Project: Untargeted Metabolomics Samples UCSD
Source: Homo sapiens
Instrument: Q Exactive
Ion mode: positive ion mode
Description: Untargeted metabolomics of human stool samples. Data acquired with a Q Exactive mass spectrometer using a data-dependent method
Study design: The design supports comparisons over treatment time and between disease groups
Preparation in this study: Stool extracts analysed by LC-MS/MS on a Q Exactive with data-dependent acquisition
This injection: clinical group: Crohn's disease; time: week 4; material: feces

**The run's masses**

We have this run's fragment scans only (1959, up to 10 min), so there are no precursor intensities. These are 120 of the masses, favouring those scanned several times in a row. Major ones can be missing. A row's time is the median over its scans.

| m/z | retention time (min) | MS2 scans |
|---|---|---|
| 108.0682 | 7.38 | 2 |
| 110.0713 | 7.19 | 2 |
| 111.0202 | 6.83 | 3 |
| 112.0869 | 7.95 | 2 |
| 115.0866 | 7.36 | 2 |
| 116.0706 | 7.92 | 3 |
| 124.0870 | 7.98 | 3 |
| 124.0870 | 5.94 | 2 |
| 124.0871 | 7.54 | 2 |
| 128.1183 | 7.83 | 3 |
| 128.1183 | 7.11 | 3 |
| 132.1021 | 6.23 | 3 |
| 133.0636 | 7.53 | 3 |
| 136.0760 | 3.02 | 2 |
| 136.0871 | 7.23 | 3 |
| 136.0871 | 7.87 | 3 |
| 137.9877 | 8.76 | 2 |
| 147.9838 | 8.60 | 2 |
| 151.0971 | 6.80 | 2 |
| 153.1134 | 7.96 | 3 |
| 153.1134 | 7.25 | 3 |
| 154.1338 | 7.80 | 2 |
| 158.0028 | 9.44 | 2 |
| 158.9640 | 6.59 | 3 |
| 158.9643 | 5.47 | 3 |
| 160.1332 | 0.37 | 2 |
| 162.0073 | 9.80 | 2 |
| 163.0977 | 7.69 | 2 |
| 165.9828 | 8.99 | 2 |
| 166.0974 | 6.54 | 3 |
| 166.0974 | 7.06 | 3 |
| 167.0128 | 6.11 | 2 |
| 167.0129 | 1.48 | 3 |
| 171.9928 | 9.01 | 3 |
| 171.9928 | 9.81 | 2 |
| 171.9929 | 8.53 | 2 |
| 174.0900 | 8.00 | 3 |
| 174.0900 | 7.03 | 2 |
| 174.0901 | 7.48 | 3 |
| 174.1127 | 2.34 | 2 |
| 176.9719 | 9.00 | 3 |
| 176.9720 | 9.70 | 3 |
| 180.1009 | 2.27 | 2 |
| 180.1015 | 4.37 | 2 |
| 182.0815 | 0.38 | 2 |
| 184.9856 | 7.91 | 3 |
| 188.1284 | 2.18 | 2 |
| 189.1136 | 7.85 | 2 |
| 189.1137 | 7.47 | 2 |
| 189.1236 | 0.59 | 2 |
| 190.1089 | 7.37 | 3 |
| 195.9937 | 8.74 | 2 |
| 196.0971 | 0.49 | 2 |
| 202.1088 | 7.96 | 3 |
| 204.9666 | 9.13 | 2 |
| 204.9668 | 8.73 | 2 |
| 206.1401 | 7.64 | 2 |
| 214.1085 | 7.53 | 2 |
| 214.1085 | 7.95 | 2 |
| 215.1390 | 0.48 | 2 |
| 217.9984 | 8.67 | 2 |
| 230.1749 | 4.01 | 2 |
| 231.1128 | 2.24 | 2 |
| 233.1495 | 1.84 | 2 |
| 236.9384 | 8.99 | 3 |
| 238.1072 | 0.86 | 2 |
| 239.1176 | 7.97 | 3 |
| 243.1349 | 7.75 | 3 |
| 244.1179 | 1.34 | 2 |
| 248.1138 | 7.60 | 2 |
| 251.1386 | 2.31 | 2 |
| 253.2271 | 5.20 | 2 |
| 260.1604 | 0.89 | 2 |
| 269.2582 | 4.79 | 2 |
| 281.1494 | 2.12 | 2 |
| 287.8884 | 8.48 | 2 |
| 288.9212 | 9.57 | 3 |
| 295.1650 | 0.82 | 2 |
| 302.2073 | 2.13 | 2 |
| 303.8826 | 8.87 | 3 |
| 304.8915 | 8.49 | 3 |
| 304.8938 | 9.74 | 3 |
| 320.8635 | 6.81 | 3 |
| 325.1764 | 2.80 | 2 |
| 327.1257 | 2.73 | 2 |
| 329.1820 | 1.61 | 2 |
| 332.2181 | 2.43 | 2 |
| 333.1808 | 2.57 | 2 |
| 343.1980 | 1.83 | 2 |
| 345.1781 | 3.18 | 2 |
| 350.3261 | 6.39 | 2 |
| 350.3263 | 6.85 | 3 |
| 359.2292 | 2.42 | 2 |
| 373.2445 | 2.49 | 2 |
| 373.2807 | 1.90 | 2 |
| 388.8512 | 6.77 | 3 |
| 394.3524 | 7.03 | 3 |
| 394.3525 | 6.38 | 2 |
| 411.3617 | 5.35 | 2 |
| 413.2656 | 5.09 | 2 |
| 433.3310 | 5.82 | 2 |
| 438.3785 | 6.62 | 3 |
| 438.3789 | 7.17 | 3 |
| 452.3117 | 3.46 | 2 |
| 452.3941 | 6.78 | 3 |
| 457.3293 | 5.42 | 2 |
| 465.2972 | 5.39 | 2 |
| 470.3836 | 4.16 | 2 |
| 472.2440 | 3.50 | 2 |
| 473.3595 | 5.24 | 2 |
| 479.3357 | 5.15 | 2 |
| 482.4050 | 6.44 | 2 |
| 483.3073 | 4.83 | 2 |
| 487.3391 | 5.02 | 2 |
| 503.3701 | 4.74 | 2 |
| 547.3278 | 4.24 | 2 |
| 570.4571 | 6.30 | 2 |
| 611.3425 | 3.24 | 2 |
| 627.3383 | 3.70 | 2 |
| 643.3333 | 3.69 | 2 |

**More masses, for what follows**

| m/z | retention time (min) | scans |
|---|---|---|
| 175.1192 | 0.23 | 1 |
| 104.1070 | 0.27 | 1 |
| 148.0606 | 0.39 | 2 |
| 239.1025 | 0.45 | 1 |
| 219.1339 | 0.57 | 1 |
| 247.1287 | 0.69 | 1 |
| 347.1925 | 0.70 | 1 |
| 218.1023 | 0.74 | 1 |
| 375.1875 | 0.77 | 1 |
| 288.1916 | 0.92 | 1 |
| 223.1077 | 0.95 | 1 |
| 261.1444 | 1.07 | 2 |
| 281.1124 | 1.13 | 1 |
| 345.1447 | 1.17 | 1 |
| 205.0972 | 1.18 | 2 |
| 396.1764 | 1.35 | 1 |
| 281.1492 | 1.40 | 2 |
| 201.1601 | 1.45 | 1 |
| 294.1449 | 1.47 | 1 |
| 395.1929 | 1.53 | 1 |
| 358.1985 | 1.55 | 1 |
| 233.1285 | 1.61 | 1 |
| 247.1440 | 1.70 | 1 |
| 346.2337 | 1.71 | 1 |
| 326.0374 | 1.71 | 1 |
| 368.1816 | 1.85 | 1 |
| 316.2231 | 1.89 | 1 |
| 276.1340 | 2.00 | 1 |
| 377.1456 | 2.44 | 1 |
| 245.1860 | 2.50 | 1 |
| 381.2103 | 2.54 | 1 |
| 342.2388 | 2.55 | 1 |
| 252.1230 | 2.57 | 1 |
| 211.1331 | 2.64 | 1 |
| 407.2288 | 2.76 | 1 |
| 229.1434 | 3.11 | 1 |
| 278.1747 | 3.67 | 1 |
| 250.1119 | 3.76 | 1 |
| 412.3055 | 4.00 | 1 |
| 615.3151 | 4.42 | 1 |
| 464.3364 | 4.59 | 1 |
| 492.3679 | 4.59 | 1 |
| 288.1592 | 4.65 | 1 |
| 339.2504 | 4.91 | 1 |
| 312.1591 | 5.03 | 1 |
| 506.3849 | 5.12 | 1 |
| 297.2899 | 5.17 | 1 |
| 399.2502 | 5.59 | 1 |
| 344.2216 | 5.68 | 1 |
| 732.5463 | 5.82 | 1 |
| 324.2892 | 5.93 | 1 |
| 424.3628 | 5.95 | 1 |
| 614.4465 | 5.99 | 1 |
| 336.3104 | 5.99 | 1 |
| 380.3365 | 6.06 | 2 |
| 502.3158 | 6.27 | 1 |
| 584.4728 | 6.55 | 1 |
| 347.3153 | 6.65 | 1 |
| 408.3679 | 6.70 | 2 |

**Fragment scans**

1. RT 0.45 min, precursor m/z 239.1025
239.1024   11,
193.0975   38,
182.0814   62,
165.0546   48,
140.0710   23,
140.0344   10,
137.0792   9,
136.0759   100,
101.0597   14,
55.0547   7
[M+H]+ of Gly-Tyr (C11H14N2O4); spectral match. NCC(O)=NC(Cc1ccc(O)cc1)C(=O)O. Class: Organic acids and derivatives > Carboxylic acids and derivatives.

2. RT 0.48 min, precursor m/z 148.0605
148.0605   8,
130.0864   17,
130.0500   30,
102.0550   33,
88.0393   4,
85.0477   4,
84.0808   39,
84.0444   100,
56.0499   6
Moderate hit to glutamic acid, C(=O)(O)C(N)CCC(=O)O; C5H9NO4 as [M+H]+. The formula is firmer than the structure. (Organic acids and derivatives > Carboxylic acids and derivatives)

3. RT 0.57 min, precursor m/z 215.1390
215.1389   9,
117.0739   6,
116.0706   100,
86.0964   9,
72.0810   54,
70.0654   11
C10H18N2O3, seen as [M+H]+. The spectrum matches Valylproline, CC(C)C(N)C(=O)N1CCCC1C(=O)O (MSI level 2). Regioisomers cannot be ruled out by MS2.

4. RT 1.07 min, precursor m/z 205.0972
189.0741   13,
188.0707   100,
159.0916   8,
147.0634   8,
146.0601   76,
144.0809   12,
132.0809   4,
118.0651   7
Level 2: Tryptophan | C11H12N2O2 | [M+H]+ | NC(Cc1c[nH]c2ccccc12)C(=O)O Alternative with the same formula: O=C(O)CNCc1c[nH]c2ccccc12.

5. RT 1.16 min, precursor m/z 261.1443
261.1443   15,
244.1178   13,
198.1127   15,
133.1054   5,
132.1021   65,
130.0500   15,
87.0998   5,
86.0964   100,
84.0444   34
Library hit: gamma-Glutamylleucine; C11H20N2O5; [M+H]+; CC(C)CC(N=C(O)CCC(N)C(=O)O)C(=O)O. Regioisomers cannot be ruled out by MS2.

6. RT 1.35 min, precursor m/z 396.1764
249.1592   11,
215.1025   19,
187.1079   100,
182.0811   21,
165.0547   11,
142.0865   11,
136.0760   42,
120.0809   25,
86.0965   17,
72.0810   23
Tentatively Asp-Val-Tyr, CC(C)C(NC(=O)C(N)CC(=O)O)C(=O)NC(Cc1ccc(O)cc1)C(=O)O or a related isomer (C18H25N3O7, [M+H]+). (p = 0.60) Likely class: Polypeptides.

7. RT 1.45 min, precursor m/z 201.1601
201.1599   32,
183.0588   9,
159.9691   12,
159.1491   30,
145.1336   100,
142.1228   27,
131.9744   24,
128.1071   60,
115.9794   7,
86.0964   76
C10H20N2O2, [M+H]+: CC(=O)NCCCCCNC(=O)CC or an isomer (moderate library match).

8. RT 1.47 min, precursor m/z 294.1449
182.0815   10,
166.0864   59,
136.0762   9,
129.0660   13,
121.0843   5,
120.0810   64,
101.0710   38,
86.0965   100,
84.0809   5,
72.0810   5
Tentatively Ala-Gly-Phe, CC(N)C(=O)NCC(=O)NC(Cc1ccccc1)C(=O)O or a related isomer (C14H19N3O4, [M+H]+). (p = 0.52).
Candidates for C14H19N3O4 [M+H]+, with the chance of each:
Ala-Gly-Phe, CC(N)C(=O)NCC(=O)NC(Cc1ccccc1)C(=O)O: 36%
other: 64%

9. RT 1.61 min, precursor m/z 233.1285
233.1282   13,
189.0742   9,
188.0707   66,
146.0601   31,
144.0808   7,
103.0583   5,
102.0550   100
Likely 2-(dimethylamino)-3-(1H-indol-3-yl)propanoic acid, CN(C)C(Cc1c[nH]c2ccccc12)C(=O)O (C13H16N2O2, [M+H]+). (p = 0.70).
Candidates for C13H16N2O2 [M+H]+, with the chance of each:
2-(dimethylamino)-3-(1H-indol-3-yl)propanoic acid, CN(C)C(Cc1c[nH]c2ccccc12)C(=O)O: 70%
other: 30%

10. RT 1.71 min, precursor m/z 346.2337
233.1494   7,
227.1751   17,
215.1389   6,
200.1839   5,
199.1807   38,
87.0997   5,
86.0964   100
Tentatively Leu-Leu-Thr, CC(C)CC(N)C(=O)NC(CC(C)C)C(=O)NC(C(=O)O)C(C)O or a related isomer (C16H31N3O5, [M+H]+). (p = 0.51)

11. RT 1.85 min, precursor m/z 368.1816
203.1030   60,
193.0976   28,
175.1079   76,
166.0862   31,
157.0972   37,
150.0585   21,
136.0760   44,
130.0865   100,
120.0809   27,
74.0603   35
Tentatively Thr-Thr-Phe, CC(O)C(N)C(=O)NC(C(=O)NC(Cc1ccccc1)C(=O)O)C(C)O or a related isomer (C17H25N3O6, [M+H]+). (p = 0.66)

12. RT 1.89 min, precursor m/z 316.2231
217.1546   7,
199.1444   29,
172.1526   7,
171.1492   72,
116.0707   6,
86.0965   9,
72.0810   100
Likely CC(C)C(N)C(=O)NC(C(=O)NC(C(=O)O)C(C)C)C(C)C or a close isomer (C15H29N3O4, [M+H]+). (p = 0.71) Likely class: Polypeptides.

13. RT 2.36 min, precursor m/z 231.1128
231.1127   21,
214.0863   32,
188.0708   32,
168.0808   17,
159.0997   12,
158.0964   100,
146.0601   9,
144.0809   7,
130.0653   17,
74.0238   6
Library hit: Tetrahydroharman-3-carboxylic acid; C13H14N2O2; [M+H]+; CC1NC(C(=O)O)Cc2c1[nH]c1ccccc21.

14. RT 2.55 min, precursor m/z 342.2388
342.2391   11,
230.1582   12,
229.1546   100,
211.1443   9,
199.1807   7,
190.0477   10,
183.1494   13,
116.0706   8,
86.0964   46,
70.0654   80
Putatively diprotin A (C17H31N3O4, [M+H]+): CCC(C)C(N)C(=O)N1CCCC1C(=O)NC(C(=O)O)C(C)CC Stereochemistry is not determined. (Carboxylic acids and derivatives)

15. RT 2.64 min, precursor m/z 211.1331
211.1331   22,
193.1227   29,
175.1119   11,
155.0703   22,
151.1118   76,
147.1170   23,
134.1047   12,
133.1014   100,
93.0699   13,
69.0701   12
Jasmonic acid, C12H18O3, [M+H]+, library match (level 2). SMILES CCC=CCC1C(=O)CCC1CC(=O)O No standard was run, so an isomer is possible.

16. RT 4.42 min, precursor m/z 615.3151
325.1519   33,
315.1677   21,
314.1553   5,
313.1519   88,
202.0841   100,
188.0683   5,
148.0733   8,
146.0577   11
Likely Urobilinogen, CCC1=C(C)C(Cc2[nH]c(Cc3[nH]c(CC4NC(=O)C(C)=C4CC)c(C)c3CCC(=O)O)c(CCC(=O)O)c2C)NC1=O (C33H44N4O6, [M+Na]+). (p = 0.73). Likely class: Tetrapyrroles and derivatives.
Candidates for C33H44N4O6 [M+Na]+, with the chance of each:
Urobilinogen, CCC1=C(C)C(Cc2[nH]c(Cc3[nH]c(CC4NC(=O)C(C)=C4CC)c(C)c3CCC(=O)O)c(CCC(=O)O)c2C)NC1=O: 73%
CCC1=C(C)C(Cc2[nH]c(Cc3[nH]c(CC4NC(=O)C(CC)=C4C)c(C)c3CCC(=O)O)c(CCC(=O)O)c2C)NC1=O: 8%
other: 19%

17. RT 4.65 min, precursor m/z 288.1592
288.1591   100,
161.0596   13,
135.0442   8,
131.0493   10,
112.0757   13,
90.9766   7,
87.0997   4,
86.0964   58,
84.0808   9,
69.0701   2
Tentatively Piperanine, O=C(C=CCCc1ccc2c(c1)OCO2)N1CCCCC1 or a related isomer (C17H21NO3, [M+H]+). (p = 0.62)

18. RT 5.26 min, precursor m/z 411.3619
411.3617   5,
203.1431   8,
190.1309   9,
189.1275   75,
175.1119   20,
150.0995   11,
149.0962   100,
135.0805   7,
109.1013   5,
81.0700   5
Tentatively CC(C)=CCCC(C)CCCC(C)=CCCC1(C)CCc2cc(C)c(C)c(C)c2O1 or a related isomer (C29H46O, [M+H]+). (p = 0.51). Likely class: Prenol lipids.
Candidates, with the chance of each:
CC(C)=CCCC(C)CCCC(C)=CCCC1(C)CCc2cc(C)c(C)c(C)c2O1 as [M+H]+: 9%
CC(C)=CCCC(C)CCCC(C)CCCC1(C)CCc2c(C)c(O)c(C)c(C)c2O1 as [M+H-H2O]+: 6%
CC(C)=CCCC(C)CCCC(C)=CCCC1(C)CCc2c(C)cc(C)c(C)c2O1 as [M+H]+ (in silico): 3%
other: 82%

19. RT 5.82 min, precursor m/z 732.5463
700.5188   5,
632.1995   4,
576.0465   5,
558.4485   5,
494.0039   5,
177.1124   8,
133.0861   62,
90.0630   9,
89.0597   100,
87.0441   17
Tentatively CCCCCCCCCCCCOCCOCCOCCOCCOCCOCCOCCOCCOCCOCCOCCOCCO or a related isomer (C36H74O13, [M+NH4]+). (p = 0.57) Likely class: Organooxygen compounds.

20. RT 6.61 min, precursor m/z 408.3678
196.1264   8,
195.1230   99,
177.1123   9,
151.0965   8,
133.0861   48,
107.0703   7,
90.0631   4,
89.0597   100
Tentatively 2-[2-[2-(2-tetradecoxyethoxy)ethoxy]ethoxy]ethanol, CCCCCCCCCCCCCCOCCOCCOCCOCCO or a related isomer (C22H46O5, [M+NH4]+). (p = 0.64) Likely class: Organooxygen compounds.

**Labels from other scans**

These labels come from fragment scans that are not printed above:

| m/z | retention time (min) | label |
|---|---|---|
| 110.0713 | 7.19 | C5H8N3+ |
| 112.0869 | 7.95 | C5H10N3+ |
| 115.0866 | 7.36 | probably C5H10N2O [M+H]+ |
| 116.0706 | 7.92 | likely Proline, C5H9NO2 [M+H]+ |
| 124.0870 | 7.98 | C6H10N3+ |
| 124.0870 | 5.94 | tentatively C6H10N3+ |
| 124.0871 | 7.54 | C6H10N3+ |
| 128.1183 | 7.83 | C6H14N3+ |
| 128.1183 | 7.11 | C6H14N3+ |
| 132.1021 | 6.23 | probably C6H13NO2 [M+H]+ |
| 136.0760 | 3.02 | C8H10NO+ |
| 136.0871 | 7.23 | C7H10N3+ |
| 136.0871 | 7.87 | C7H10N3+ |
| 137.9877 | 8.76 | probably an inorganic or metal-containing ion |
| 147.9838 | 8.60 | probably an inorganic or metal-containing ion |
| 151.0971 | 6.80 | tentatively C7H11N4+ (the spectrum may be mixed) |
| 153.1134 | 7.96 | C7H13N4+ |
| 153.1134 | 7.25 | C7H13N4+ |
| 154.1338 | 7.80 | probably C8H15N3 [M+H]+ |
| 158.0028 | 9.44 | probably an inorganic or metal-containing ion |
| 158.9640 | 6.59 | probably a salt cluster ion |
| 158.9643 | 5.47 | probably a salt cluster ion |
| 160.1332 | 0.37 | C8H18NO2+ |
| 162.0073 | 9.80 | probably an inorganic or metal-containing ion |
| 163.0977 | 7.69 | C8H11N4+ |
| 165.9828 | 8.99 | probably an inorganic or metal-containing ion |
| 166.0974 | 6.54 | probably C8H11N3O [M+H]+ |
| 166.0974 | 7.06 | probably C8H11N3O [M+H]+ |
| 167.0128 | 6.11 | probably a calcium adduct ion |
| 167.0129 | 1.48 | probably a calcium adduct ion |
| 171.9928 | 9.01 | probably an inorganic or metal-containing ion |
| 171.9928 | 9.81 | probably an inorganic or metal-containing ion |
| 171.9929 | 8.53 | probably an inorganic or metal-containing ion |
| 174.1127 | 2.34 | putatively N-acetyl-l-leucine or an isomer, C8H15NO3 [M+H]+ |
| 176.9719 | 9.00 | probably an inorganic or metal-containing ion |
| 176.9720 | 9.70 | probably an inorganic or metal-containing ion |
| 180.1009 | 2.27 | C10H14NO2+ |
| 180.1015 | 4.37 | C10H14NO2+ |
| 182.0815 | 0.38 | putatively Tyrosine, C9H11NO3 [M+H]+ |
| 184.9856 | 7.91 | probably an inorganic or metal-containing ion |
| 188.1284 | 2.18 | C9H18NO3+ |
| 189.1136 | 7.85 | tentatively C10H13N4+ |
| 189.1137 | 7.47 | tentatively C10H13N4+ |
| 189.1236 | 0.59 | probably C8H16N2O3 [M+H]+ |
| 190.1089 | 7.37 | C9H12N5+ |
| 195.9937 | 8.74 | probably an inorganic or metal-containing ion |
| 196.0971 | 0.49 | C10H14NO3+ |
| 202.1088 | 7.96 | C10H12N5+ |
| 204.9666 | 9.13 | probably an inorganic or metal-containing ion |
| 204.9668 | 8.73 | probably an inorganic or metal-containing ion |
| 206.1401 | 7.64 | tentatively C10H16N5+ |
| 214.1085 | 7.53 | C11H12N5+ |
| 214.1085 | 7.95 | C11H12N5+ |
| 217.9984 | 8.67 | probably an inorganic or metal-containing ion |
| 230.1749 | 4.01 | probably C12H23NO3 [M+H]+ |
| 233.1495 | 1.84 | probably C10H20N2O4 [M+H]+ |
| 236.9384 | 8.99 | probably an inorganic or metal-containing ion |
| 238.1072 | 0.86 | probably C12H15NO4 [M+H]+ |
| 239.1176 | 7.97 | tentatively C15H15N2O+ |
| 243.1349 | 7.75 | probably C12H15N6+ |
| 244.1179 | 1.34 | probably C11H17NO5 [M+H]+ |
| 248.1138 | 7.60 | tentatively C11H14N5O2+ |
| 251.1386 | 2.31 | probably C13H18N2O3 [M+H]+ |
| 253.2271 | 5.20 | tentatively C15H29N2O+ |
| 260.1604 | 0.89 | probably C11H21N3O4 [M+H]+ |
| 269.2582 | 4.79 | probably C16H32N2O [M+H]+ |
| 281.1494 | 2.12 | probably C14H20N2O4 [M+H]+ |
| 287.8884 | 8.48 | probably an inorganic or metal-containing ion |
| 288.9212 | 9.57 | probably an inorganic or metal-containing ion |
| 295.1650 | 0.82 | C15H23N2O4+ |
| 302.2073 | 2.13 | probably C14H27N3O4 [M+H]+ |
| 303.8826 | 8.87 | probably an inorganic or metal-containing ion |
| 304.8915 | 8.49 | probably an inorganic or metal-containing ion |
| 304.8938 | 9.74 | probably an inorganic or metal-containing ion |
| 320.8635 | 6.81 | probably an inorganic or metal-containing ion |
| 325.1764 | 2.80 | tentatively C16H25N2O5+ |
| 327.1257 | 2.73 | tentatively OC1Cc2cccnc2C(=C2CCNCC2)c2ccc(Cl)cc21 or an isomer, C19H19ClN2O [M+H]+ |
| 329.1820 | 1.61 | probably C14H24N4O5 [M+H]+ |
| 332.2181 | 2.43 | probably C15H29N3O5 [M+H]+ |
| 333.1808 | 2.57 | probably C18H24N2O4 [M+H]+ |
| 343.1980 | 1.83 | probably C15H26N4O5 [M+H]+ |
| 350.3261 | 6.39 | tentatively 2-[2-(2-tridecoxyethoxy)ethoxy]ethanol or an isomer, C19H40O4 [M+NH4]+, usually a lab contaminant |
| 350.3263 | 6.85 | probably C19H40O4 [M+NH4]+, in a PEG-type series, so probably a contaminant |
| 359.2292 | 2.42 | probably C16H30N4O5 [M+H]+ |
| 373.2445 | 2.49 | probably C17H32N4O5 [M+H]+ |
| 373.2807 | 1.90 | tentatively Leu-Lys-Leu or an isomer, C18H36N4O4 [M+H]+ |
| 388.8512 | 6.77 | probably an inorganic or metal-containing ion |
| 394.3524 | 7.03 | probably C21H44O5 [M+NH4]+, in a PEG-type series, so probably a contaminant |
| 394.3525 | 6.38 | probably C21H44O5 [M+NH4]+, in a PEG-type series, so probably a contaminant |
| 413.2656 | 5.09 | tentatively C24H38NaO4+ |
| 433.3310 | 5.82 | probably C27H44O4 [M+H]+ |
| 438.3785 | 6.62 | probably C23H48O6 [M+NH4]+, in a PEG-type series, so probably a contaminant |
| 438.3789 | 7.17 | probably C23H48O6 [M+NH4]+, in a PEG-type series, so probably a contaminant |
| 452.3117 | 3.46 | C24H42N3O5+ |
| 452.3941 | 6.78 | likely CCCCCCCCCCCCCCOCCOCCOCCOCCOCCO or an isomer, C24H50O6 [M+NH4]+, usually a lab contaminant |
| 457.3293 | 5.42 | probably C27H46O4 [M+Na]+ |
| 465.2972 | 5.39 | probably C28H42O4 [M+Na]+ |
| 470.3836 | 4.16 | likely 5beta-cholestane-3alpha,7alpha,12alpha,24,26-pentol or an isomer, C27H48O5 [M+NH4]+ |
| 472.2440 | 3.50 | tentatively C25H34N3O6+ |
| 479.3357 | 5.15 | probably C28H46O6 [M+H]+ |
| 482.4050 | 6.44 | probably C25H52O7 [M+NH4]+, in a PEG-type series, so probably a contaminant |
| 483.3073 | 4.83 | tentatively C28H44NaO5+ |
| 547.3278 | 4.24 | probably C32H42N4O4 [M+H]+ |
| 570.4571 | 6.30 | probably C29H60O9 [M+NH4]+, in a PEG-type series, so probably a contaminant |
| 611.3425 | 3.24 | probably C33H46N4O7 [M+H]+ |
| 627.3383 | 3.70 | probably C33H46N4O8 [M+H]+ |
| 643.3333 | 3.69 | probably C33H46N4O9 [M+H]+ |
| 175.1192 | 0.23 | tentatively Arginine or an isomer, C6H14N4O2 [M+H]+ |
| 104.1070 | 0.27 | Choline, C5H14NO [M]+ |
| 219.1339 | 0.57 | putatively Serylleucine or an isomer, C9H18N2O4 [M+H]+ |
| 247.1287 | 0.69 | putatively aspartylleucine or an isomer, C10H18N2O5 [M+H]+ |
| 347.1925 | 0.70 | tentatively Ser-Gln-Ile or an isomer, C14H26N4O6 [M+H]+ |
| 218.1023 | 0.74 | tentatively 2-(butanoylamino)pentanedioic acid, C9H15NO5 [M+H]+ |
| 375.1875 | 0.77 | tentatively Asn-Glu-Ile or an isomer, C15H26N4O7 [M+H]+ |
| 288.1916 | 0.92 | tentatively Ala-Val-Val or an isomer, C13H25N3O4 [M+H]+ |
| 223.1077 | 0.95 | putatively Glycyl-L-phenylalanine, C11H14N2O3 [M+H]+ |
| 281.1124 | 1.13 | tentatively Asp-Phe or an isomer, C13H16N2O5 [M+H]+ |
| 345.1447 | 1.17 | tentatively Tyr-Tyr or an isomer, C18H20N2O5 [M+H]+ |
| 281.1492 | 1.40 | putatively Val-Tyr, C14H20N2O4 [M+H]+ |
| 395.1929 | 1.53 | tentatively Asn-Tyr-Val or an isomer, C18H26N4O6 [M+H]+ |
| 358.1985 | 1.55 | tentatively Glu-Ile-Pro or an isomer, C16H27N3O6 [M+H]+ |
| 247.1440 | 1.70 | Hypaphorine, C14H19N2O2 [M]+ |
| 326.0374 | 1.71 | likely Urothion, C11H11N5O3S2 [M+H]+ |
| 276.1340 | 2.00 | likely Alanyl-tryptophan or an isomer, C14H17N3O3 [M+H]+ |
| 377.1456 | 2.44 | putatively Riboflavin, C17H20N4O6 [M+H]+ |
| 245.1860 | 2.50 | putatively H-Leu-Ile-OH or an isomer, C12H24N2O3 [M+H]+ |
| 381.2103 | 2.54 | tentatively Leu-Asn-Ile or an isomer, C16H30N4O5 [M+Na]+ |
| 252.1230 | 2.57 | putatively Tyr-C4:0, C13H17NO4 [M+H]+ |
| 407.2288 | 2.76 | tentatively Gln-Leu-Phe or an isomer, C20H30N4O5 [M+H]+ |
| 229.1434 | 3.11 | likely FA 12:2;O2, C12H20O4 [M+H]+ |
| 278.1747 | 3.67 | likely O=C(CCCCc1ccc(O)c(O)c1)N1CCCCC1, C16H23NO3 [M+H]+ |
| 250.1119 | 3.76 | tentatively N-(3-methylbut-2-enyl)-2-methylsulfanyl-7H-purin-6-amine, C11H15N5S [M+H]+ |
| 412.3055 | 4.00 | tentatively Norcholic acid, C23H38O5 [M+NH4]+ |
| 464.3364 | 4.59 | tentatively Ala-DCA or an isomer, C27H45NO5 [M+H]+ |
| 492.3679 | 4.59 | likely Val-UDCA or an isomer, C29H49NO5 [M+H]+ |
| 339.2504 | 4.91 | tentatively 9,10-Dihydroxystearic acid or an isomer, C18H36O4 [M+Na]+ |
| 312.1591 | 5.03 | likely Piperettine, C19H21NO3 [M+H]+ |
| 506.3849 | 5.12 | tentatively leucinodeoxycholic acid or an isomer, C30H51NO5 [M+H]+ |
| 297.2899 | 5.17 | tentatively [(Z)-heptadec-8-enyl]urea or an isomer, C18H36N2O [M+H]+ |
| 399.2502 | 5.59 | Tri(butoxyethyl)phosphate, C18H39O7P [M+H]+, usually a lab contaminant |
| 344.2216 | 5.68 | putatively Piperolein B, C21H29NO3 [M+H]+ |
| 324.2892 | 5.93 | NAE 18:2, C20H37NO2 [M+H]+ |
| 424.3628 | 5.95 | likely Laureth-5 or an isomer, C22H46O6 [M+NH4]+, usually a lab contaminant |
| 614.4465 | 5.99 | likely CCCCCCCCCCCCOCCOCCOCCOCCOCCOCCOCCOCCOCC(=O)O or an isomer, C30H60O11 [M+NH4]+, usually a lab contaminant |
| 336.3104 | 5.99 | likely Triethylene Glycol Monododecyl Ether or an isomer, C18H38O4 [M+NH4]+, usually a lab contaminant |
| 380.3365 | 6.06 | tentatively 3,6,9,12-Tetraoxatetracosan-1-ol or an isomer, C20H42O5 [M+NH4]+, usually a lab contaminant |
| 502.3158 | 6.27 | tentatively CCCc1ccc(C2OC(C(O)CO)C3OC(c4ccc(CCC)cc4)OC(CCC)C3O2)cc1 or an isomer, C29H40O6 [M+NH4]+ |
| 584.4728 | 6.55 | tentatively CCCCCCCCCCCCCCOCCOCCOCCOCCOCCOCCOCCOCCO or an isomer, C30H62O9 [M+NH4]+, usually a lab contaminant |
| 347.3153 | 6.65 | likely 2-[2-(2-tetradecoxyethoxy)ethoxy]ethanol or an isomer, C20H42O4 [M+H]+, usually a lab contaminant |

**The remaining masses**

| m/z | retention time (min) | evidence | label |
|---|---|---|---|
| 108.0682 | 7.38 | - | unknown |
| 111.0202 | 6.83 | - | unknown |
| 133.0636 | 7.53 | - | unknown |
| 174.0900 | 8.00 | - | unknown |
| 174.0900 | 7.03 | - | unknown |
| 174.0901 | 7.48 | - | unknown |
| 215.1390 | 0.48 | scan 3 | putatively Valylproline, C10H18N2O3 [M+H]+ |
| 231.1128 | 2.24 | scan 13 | putatively Tetrahydroharman-3-carboxylic acid, C13H14N2O2 [M+H]+ |
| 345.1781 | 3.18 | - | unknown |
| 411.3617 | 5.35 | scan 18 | tentatively CC(C)=CCCC(C)CCCC(C)=CCCC1(C)CCc2cc(C)c(C)c(C)c2O1 or an isomer, C29H46O [M+H]+ |
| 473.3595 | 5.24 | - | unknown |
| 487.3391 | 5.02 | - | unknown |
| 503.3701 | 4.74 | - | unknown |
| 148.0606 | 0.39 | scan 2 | tentatively glutamic acid or an isomer, C5H9NO4 [M+H]+ |
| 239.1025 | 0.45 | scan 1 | putatively Gly-Tyr, C11H14N2O4 [M+H]+ |
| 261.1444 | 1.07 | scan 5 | putatively gamma-Glutamylleucine or an isomer, C11H20N2O5 [M+H]+ |
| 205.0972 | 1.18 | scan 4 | putatively Tryptophan or an isomer, C11H12N2O2 [M+H]+ |
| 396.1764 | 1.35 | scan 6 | tentatively Asp-Val-Tyr or an isomer, C18H25N3O7 [M+H]+ |
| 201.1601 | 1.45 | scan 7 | tentatively CCC(=O)NCCCCCNC(C)=O or an isomer, C10H20N2O2 [M+H]+ |
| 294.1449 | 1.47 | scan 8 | tentatively Ala-Gly-Phe or an isomer, C14H19N3O4 [M+H]+ |
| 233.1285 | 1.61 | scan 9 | likely 2-(dimethylamino)-3-(1H-indol-3-yl)propanoic acid, C13H16N2O2 [M+H]+ |
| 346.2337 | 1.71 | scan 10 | tentatively Leu-Leu-Thr or an isomer, C16H31N3O5 [M+H]+ |
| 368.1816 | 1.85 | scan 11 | tentatively Thr-Thr-Phe or an isomer, C17H25N3O6 [M+H]+ |
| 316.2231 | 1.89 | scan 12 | likely CC(C)C(N)C(=O)NC(C(=O)NC(C(=O)O)C(C)C)C(C)C or an isomer, C15H29N3O4 [M+H]+ |
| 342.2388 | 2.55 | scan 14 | putatively diprotin A or an isomer, C17H31N3O4 [M+H]+ |
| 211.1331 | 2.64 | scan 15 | putatively Jasmonic acid, C12H18O3 [M+H]+ |
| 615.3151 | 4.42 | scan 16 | likely Urobilinogen, C33H44N4O6 [M+Na]+ |
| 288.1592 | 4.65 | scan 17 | tentatively Piperanine or an isomer, C17H21NO3 [M+H]+ |
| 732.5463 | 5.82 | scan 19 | tentatively CCCCCCCCCCCCOCCOCCOCCOCCOCCOCCOCCOCCOCCOCCOCCOCCO or an isomer, C36H74O13 [M+NH4]+, usually a lab contaminant |
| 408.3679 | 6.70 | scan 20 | tentatively 2-[2-[2-(2-tetradecoxyethoxy)ethoxy]ethoxy]ethanol or an isomer, C22H46O5 [M+NH4]+, usually a lab contaminant |

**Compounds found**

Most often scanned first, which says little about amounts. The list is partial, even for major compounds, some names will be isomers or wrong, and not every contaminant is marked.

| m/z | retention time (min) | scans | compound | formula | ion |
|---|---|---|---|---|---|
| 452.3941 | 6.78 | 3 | likely CCCCCCCCCCCCCCOCCOCCOCCOCCOCCO or an isomer, usually a lab contaminant | C24H50O6 | [M+NH4]+ |
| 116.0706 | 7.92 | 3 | likely Proline | C5H9NO2 | [M+H]+ |
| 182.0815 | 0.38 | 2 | putatively Tyrosine | C9H11NO3 | [M+H]+ |
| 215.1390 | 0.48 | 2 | putatively Valylproline | C10H18N2O3 | [M+H]+ |
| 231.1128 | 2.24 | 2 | putatively Tetrahydroharman-3-carboxylic acid | C13H14N2O2 | [M+H]+ |
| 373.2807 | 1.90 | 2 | tentatively Leu-Lys-Leu or an isomer | C18H36N4O4 | [M+H]+ |
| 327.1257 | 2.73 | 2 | tentatively OC1Cc2cccnc2C(=C2CCNCC2)c2ccc(Cl)cc21 or an isomer | C19H19ClN2O | [M+H]+ |
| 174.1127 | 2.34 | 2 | putatively N-acetyl-l-leucine or an isomer | C8H15NO3 | [M+H]+ |
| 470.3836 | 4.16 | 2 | likely 5beta-cholestane-3alpha,7alpha,12alpha,24,26-pentol or an isomer | C27H48O5 | [M+NH4]+ |
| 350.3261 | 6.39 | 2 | tentatively 2-[2-(2-tridecoxyethoxy)ethoxy]ethanol or an isomer, usually a lab contaminant | C19H40O4 | [M+NH4]+ |
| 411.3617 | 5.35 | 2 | tentatively CC(C)=CCCC(C)CCCC(C)=CCCC1(C)CCc2cc(C)c(C)c(C)c2O1 or an isomer | C29H46O | [M+H]+ |
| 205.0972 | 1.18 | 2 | putatively Tryptophan or an isomer | C11H12N2O2 | [M+H]+ |
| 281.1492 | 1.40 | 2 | putatively Val-Tyr | C14H20N2O4 | [M+H]+ |
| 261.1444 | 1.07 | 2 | putatively gamma-Glutamylleucine or an isomer | C11H20N2O5 | [M+H]+ |
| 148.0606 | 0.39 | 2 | tentatively glutamic acid or an isomer | C5H9NO4 | [M+H]+ |
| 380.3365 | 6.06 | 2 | tentatively 3,6,9,12-Tetraoxatetracosan-1-ol or an isomer, usually a lab contaminant | C20H42O5 | [M+NH4]+ |
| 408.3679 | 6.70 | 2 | tentatively 2-[2-[2-(2-tetradecoxyethoxy)ethoxy]ethoxy]ethanol or an isomer, usually a lab contaminant | C22H46O5 | [M+NH4]+ |
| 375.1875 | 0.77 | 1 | tentatively Asn-Glu-Ile or an isomer | C15H26N4O7 | [M+H]+ |
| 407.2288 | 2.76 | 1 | tentatively Gln-Leu-Phe or an isomer | C20H30N4O5 | [M+H]+ |
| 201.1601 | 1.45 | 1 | tentatively CCC(=O)NCCCCCNC(C)=O or an isomer | C10H20N2O2 | [M+H]+ |
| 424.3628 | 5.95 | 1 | likely Laureth-5 or an isomer, usually a lab contaminant | C22H46O6 | [M+NH4]+ |
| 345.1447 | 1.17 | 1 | tentatively Tyr-Tyr or an isomer | C18H20N2O5 | [M+H]+ |
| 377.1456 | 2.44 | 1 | putatively Riboflavin | C17H20N4O6 | [M+H]+ |
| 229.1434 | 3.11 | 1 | likely FA 12:2;O2 | C12H20O4 | [M+H]+ |
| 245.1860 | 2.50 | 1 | putatively H-Leu-Ile-OH or an isomer | C12H24N2O3 | [M+H]+ |
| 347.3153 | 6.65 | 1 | likely 2-[2-(2-tetradecoxyethoxy)ethoxy]ethanol or an isomer, usually a lab contaminant | C20H42O4 | [M+H]+ |
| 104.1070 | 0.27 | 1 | Choline | C5H14NO | [M]+ |
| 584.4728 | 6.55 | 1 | tentatively CCCCCCCCCCCCCCOCCOCCOCCOCCOCCOCCOCCOCCO or an isomer, usually a lab contaminant | C30H62O9 | [M+NH4]+ |
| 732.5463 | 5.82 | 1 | tentatively CCCCCCCCCCCCOCCOCCOCCOCCOCCOCCOCCOCCOCCOCCOCCOCCO or an isomer, usually a lab contaminant | C36H74O13 | [M+NH4]+ |
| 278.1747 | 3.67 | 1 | likely O=C(CCCCc1ccc(O)c(O)c1)N1CCCCC1 | C16H23NO3 | [M+H]+ |
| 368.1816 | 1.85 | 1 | tentatively Thr-Thr-Phe or an isomer | C17H25N3O6 | [M+H]+ |
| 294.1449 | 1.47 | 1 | tentatively Ala-Gly-Phe or an isomer | C14H19N3O4 | [M+H]+ |
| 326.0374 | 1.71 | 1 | likely Urothion | C11H11N5O3S2 | [M+H]+ |
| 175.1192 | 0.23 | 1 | tentatively Arginine or an isomer | C6H14N4O2 | [M+H]+ |
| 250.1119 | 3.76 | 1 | tentatively N-(3-methylbut-2-enyl)-2-methylsulfanyl-7H-purin-6-amine | C11H15N5S | [M+H]+ |
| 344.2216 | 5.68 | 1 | putatively Piperolein B | C21H29NO3 | [M+H]+ |
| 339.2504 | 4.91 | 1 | tentatively 9,10-Dihydroxystearic acid or an isomer | C18H36O4 | [M+Na]+ |
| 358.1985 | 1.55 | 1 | tentatively Glu-Ile-Pro or an isomer | C16H27N3O6 | [M+H]+ |
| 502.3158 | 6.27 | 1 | tentatively CCCc1ccc(C2OC(C(O)CO)C3OC(c4ccc(CCC)cc4)OC(CCC)C3O2)cc1 or an isomer | C29H40O6 | [M+NH4]+ |
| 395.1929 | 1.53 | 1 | tentatively Asn-Tyr-Val or an isomer | C18H26N4O6 | [M+H]+ |
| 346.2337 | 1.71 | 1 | tentatively Leu-Leu-Thr or an isomer | C16H31N3O5 | [M+H]+ |
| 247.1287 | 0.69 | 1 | putatively aspartylleucine or an isomer | C10H18N2O5 | [M+H]+ |
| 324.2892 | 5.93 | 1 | NAE 18:2 | C20H37NO2 | [M+H]+ |
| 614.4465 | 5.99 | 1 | likely CCCCCCCCCCCCOCCOCCOCCOCCOCCOCCOCCOCCOCC(=O)O or an isomer, usually a lab contaminant | C30H60O11 | [M+NH4]+ |
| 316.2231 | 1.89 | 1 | likely CC(C)C(N)C(=O)NC(C(=O)NC(C(=O)O)C(C)C)C(C)C or an isomer | C15H29N3O4 | [M+H]+ |
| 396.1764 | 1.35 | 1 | tentatively Asp-Val-Tyr or an isomer | C18H25N3O7 | [M+H]+ |
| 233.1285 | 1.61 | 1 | likely 2-(dimethylamino)-3-(1H-indol-3-yl)propanoic acid | C13H16N2O2 | [M+H]+ |
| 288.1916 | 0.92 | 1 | tentatively Ala-Val-Val or an isomer | C13H25N3O4 | [M+H]+ |
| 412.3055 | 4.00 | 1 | tentatively Norcholic acid | C23H38O5 | [M+NH4]+ |
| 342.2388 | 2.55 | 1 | putatively diprotin A or an isomer | C17H31N3O4 | [M+H]+ |
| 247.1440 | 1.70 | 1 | Hypaphorine | C14H19N2O2 | [M]+ |
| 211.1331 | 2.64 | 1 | putatively Jasmonic acid | C12H18O3 | [M+H]+ |
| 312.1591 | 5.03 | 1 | likely Piperettine | C19H21NO3 | [M+H]+ |
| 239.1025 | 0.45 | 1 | putatively Gly-Tyr | C11H14N2O4 | [M+H]+ |
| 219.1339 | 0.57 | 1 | putatively Serylleucine or an isomer | C9H18N2O4 | [M+H]+ |
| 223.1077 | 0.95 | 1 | putatively Glycyl-L-phenylalanine | C11H14N2O3 | [M+H]+ |
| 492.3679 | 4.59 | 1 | likely Val-UDCA or an isomer | C29H49NO5 | [M+H]+ |
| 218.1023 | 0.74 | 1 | tentatively 2-(butanoylamino)pentanedioic acid | C9H15NO5 | [M+H]+ |
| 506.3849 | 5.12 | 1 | tentatively leucinodeoxycholic acid or an isomer | C30H51NO5 | [M+H]+ |
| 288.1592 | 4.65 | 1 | tentatively Piperanine or an isomer | C17H21NO3 | [M+H]+ |
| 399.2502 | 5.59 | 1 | Tri(butoxyethyl)phosphate, usually a lab contaminant | C18H39O7P | [M+H]+ |
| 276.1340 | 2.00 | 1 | likely Alanyl-tryptophan or an isomer | C14H17N3O3 | [M+H]+ |
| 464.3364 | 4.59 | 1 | tentatively Ala-DCA or an isomer | C27H45NO5 | [M+H]+ |
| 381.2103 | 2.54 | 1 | tentatively Leu-Asn-Ile or an isomer | C16H30N4O5 | [M+Na]+ |
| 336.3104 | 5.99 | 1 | likely Triethylene Glycol Monododecyl Ether or an isomer, usually a lab contaminant | C18H38O4 | [M+NH4]+ |
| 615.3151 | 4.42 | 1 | likely Urobilinogen | C33H44N4O6 | [M+Na]+ |
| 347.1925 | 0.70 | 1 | tentatively Ser-Gln-Ile or an isomer | C14H26N4O6 | [M+H]+ |
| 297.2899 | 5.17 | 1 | tentatively [(Z)-heptadec-8-enyl]urea or an isomer | C18H36N2O | [M+H]+ |
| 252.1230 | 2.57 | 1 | putatively Tyr-C4:0 | C13H17NO4 | [M+H]+ |
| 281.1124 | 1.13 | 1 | tentatively Asp-Phe or an isomer | C13H16N2O5 | [M+H]+ |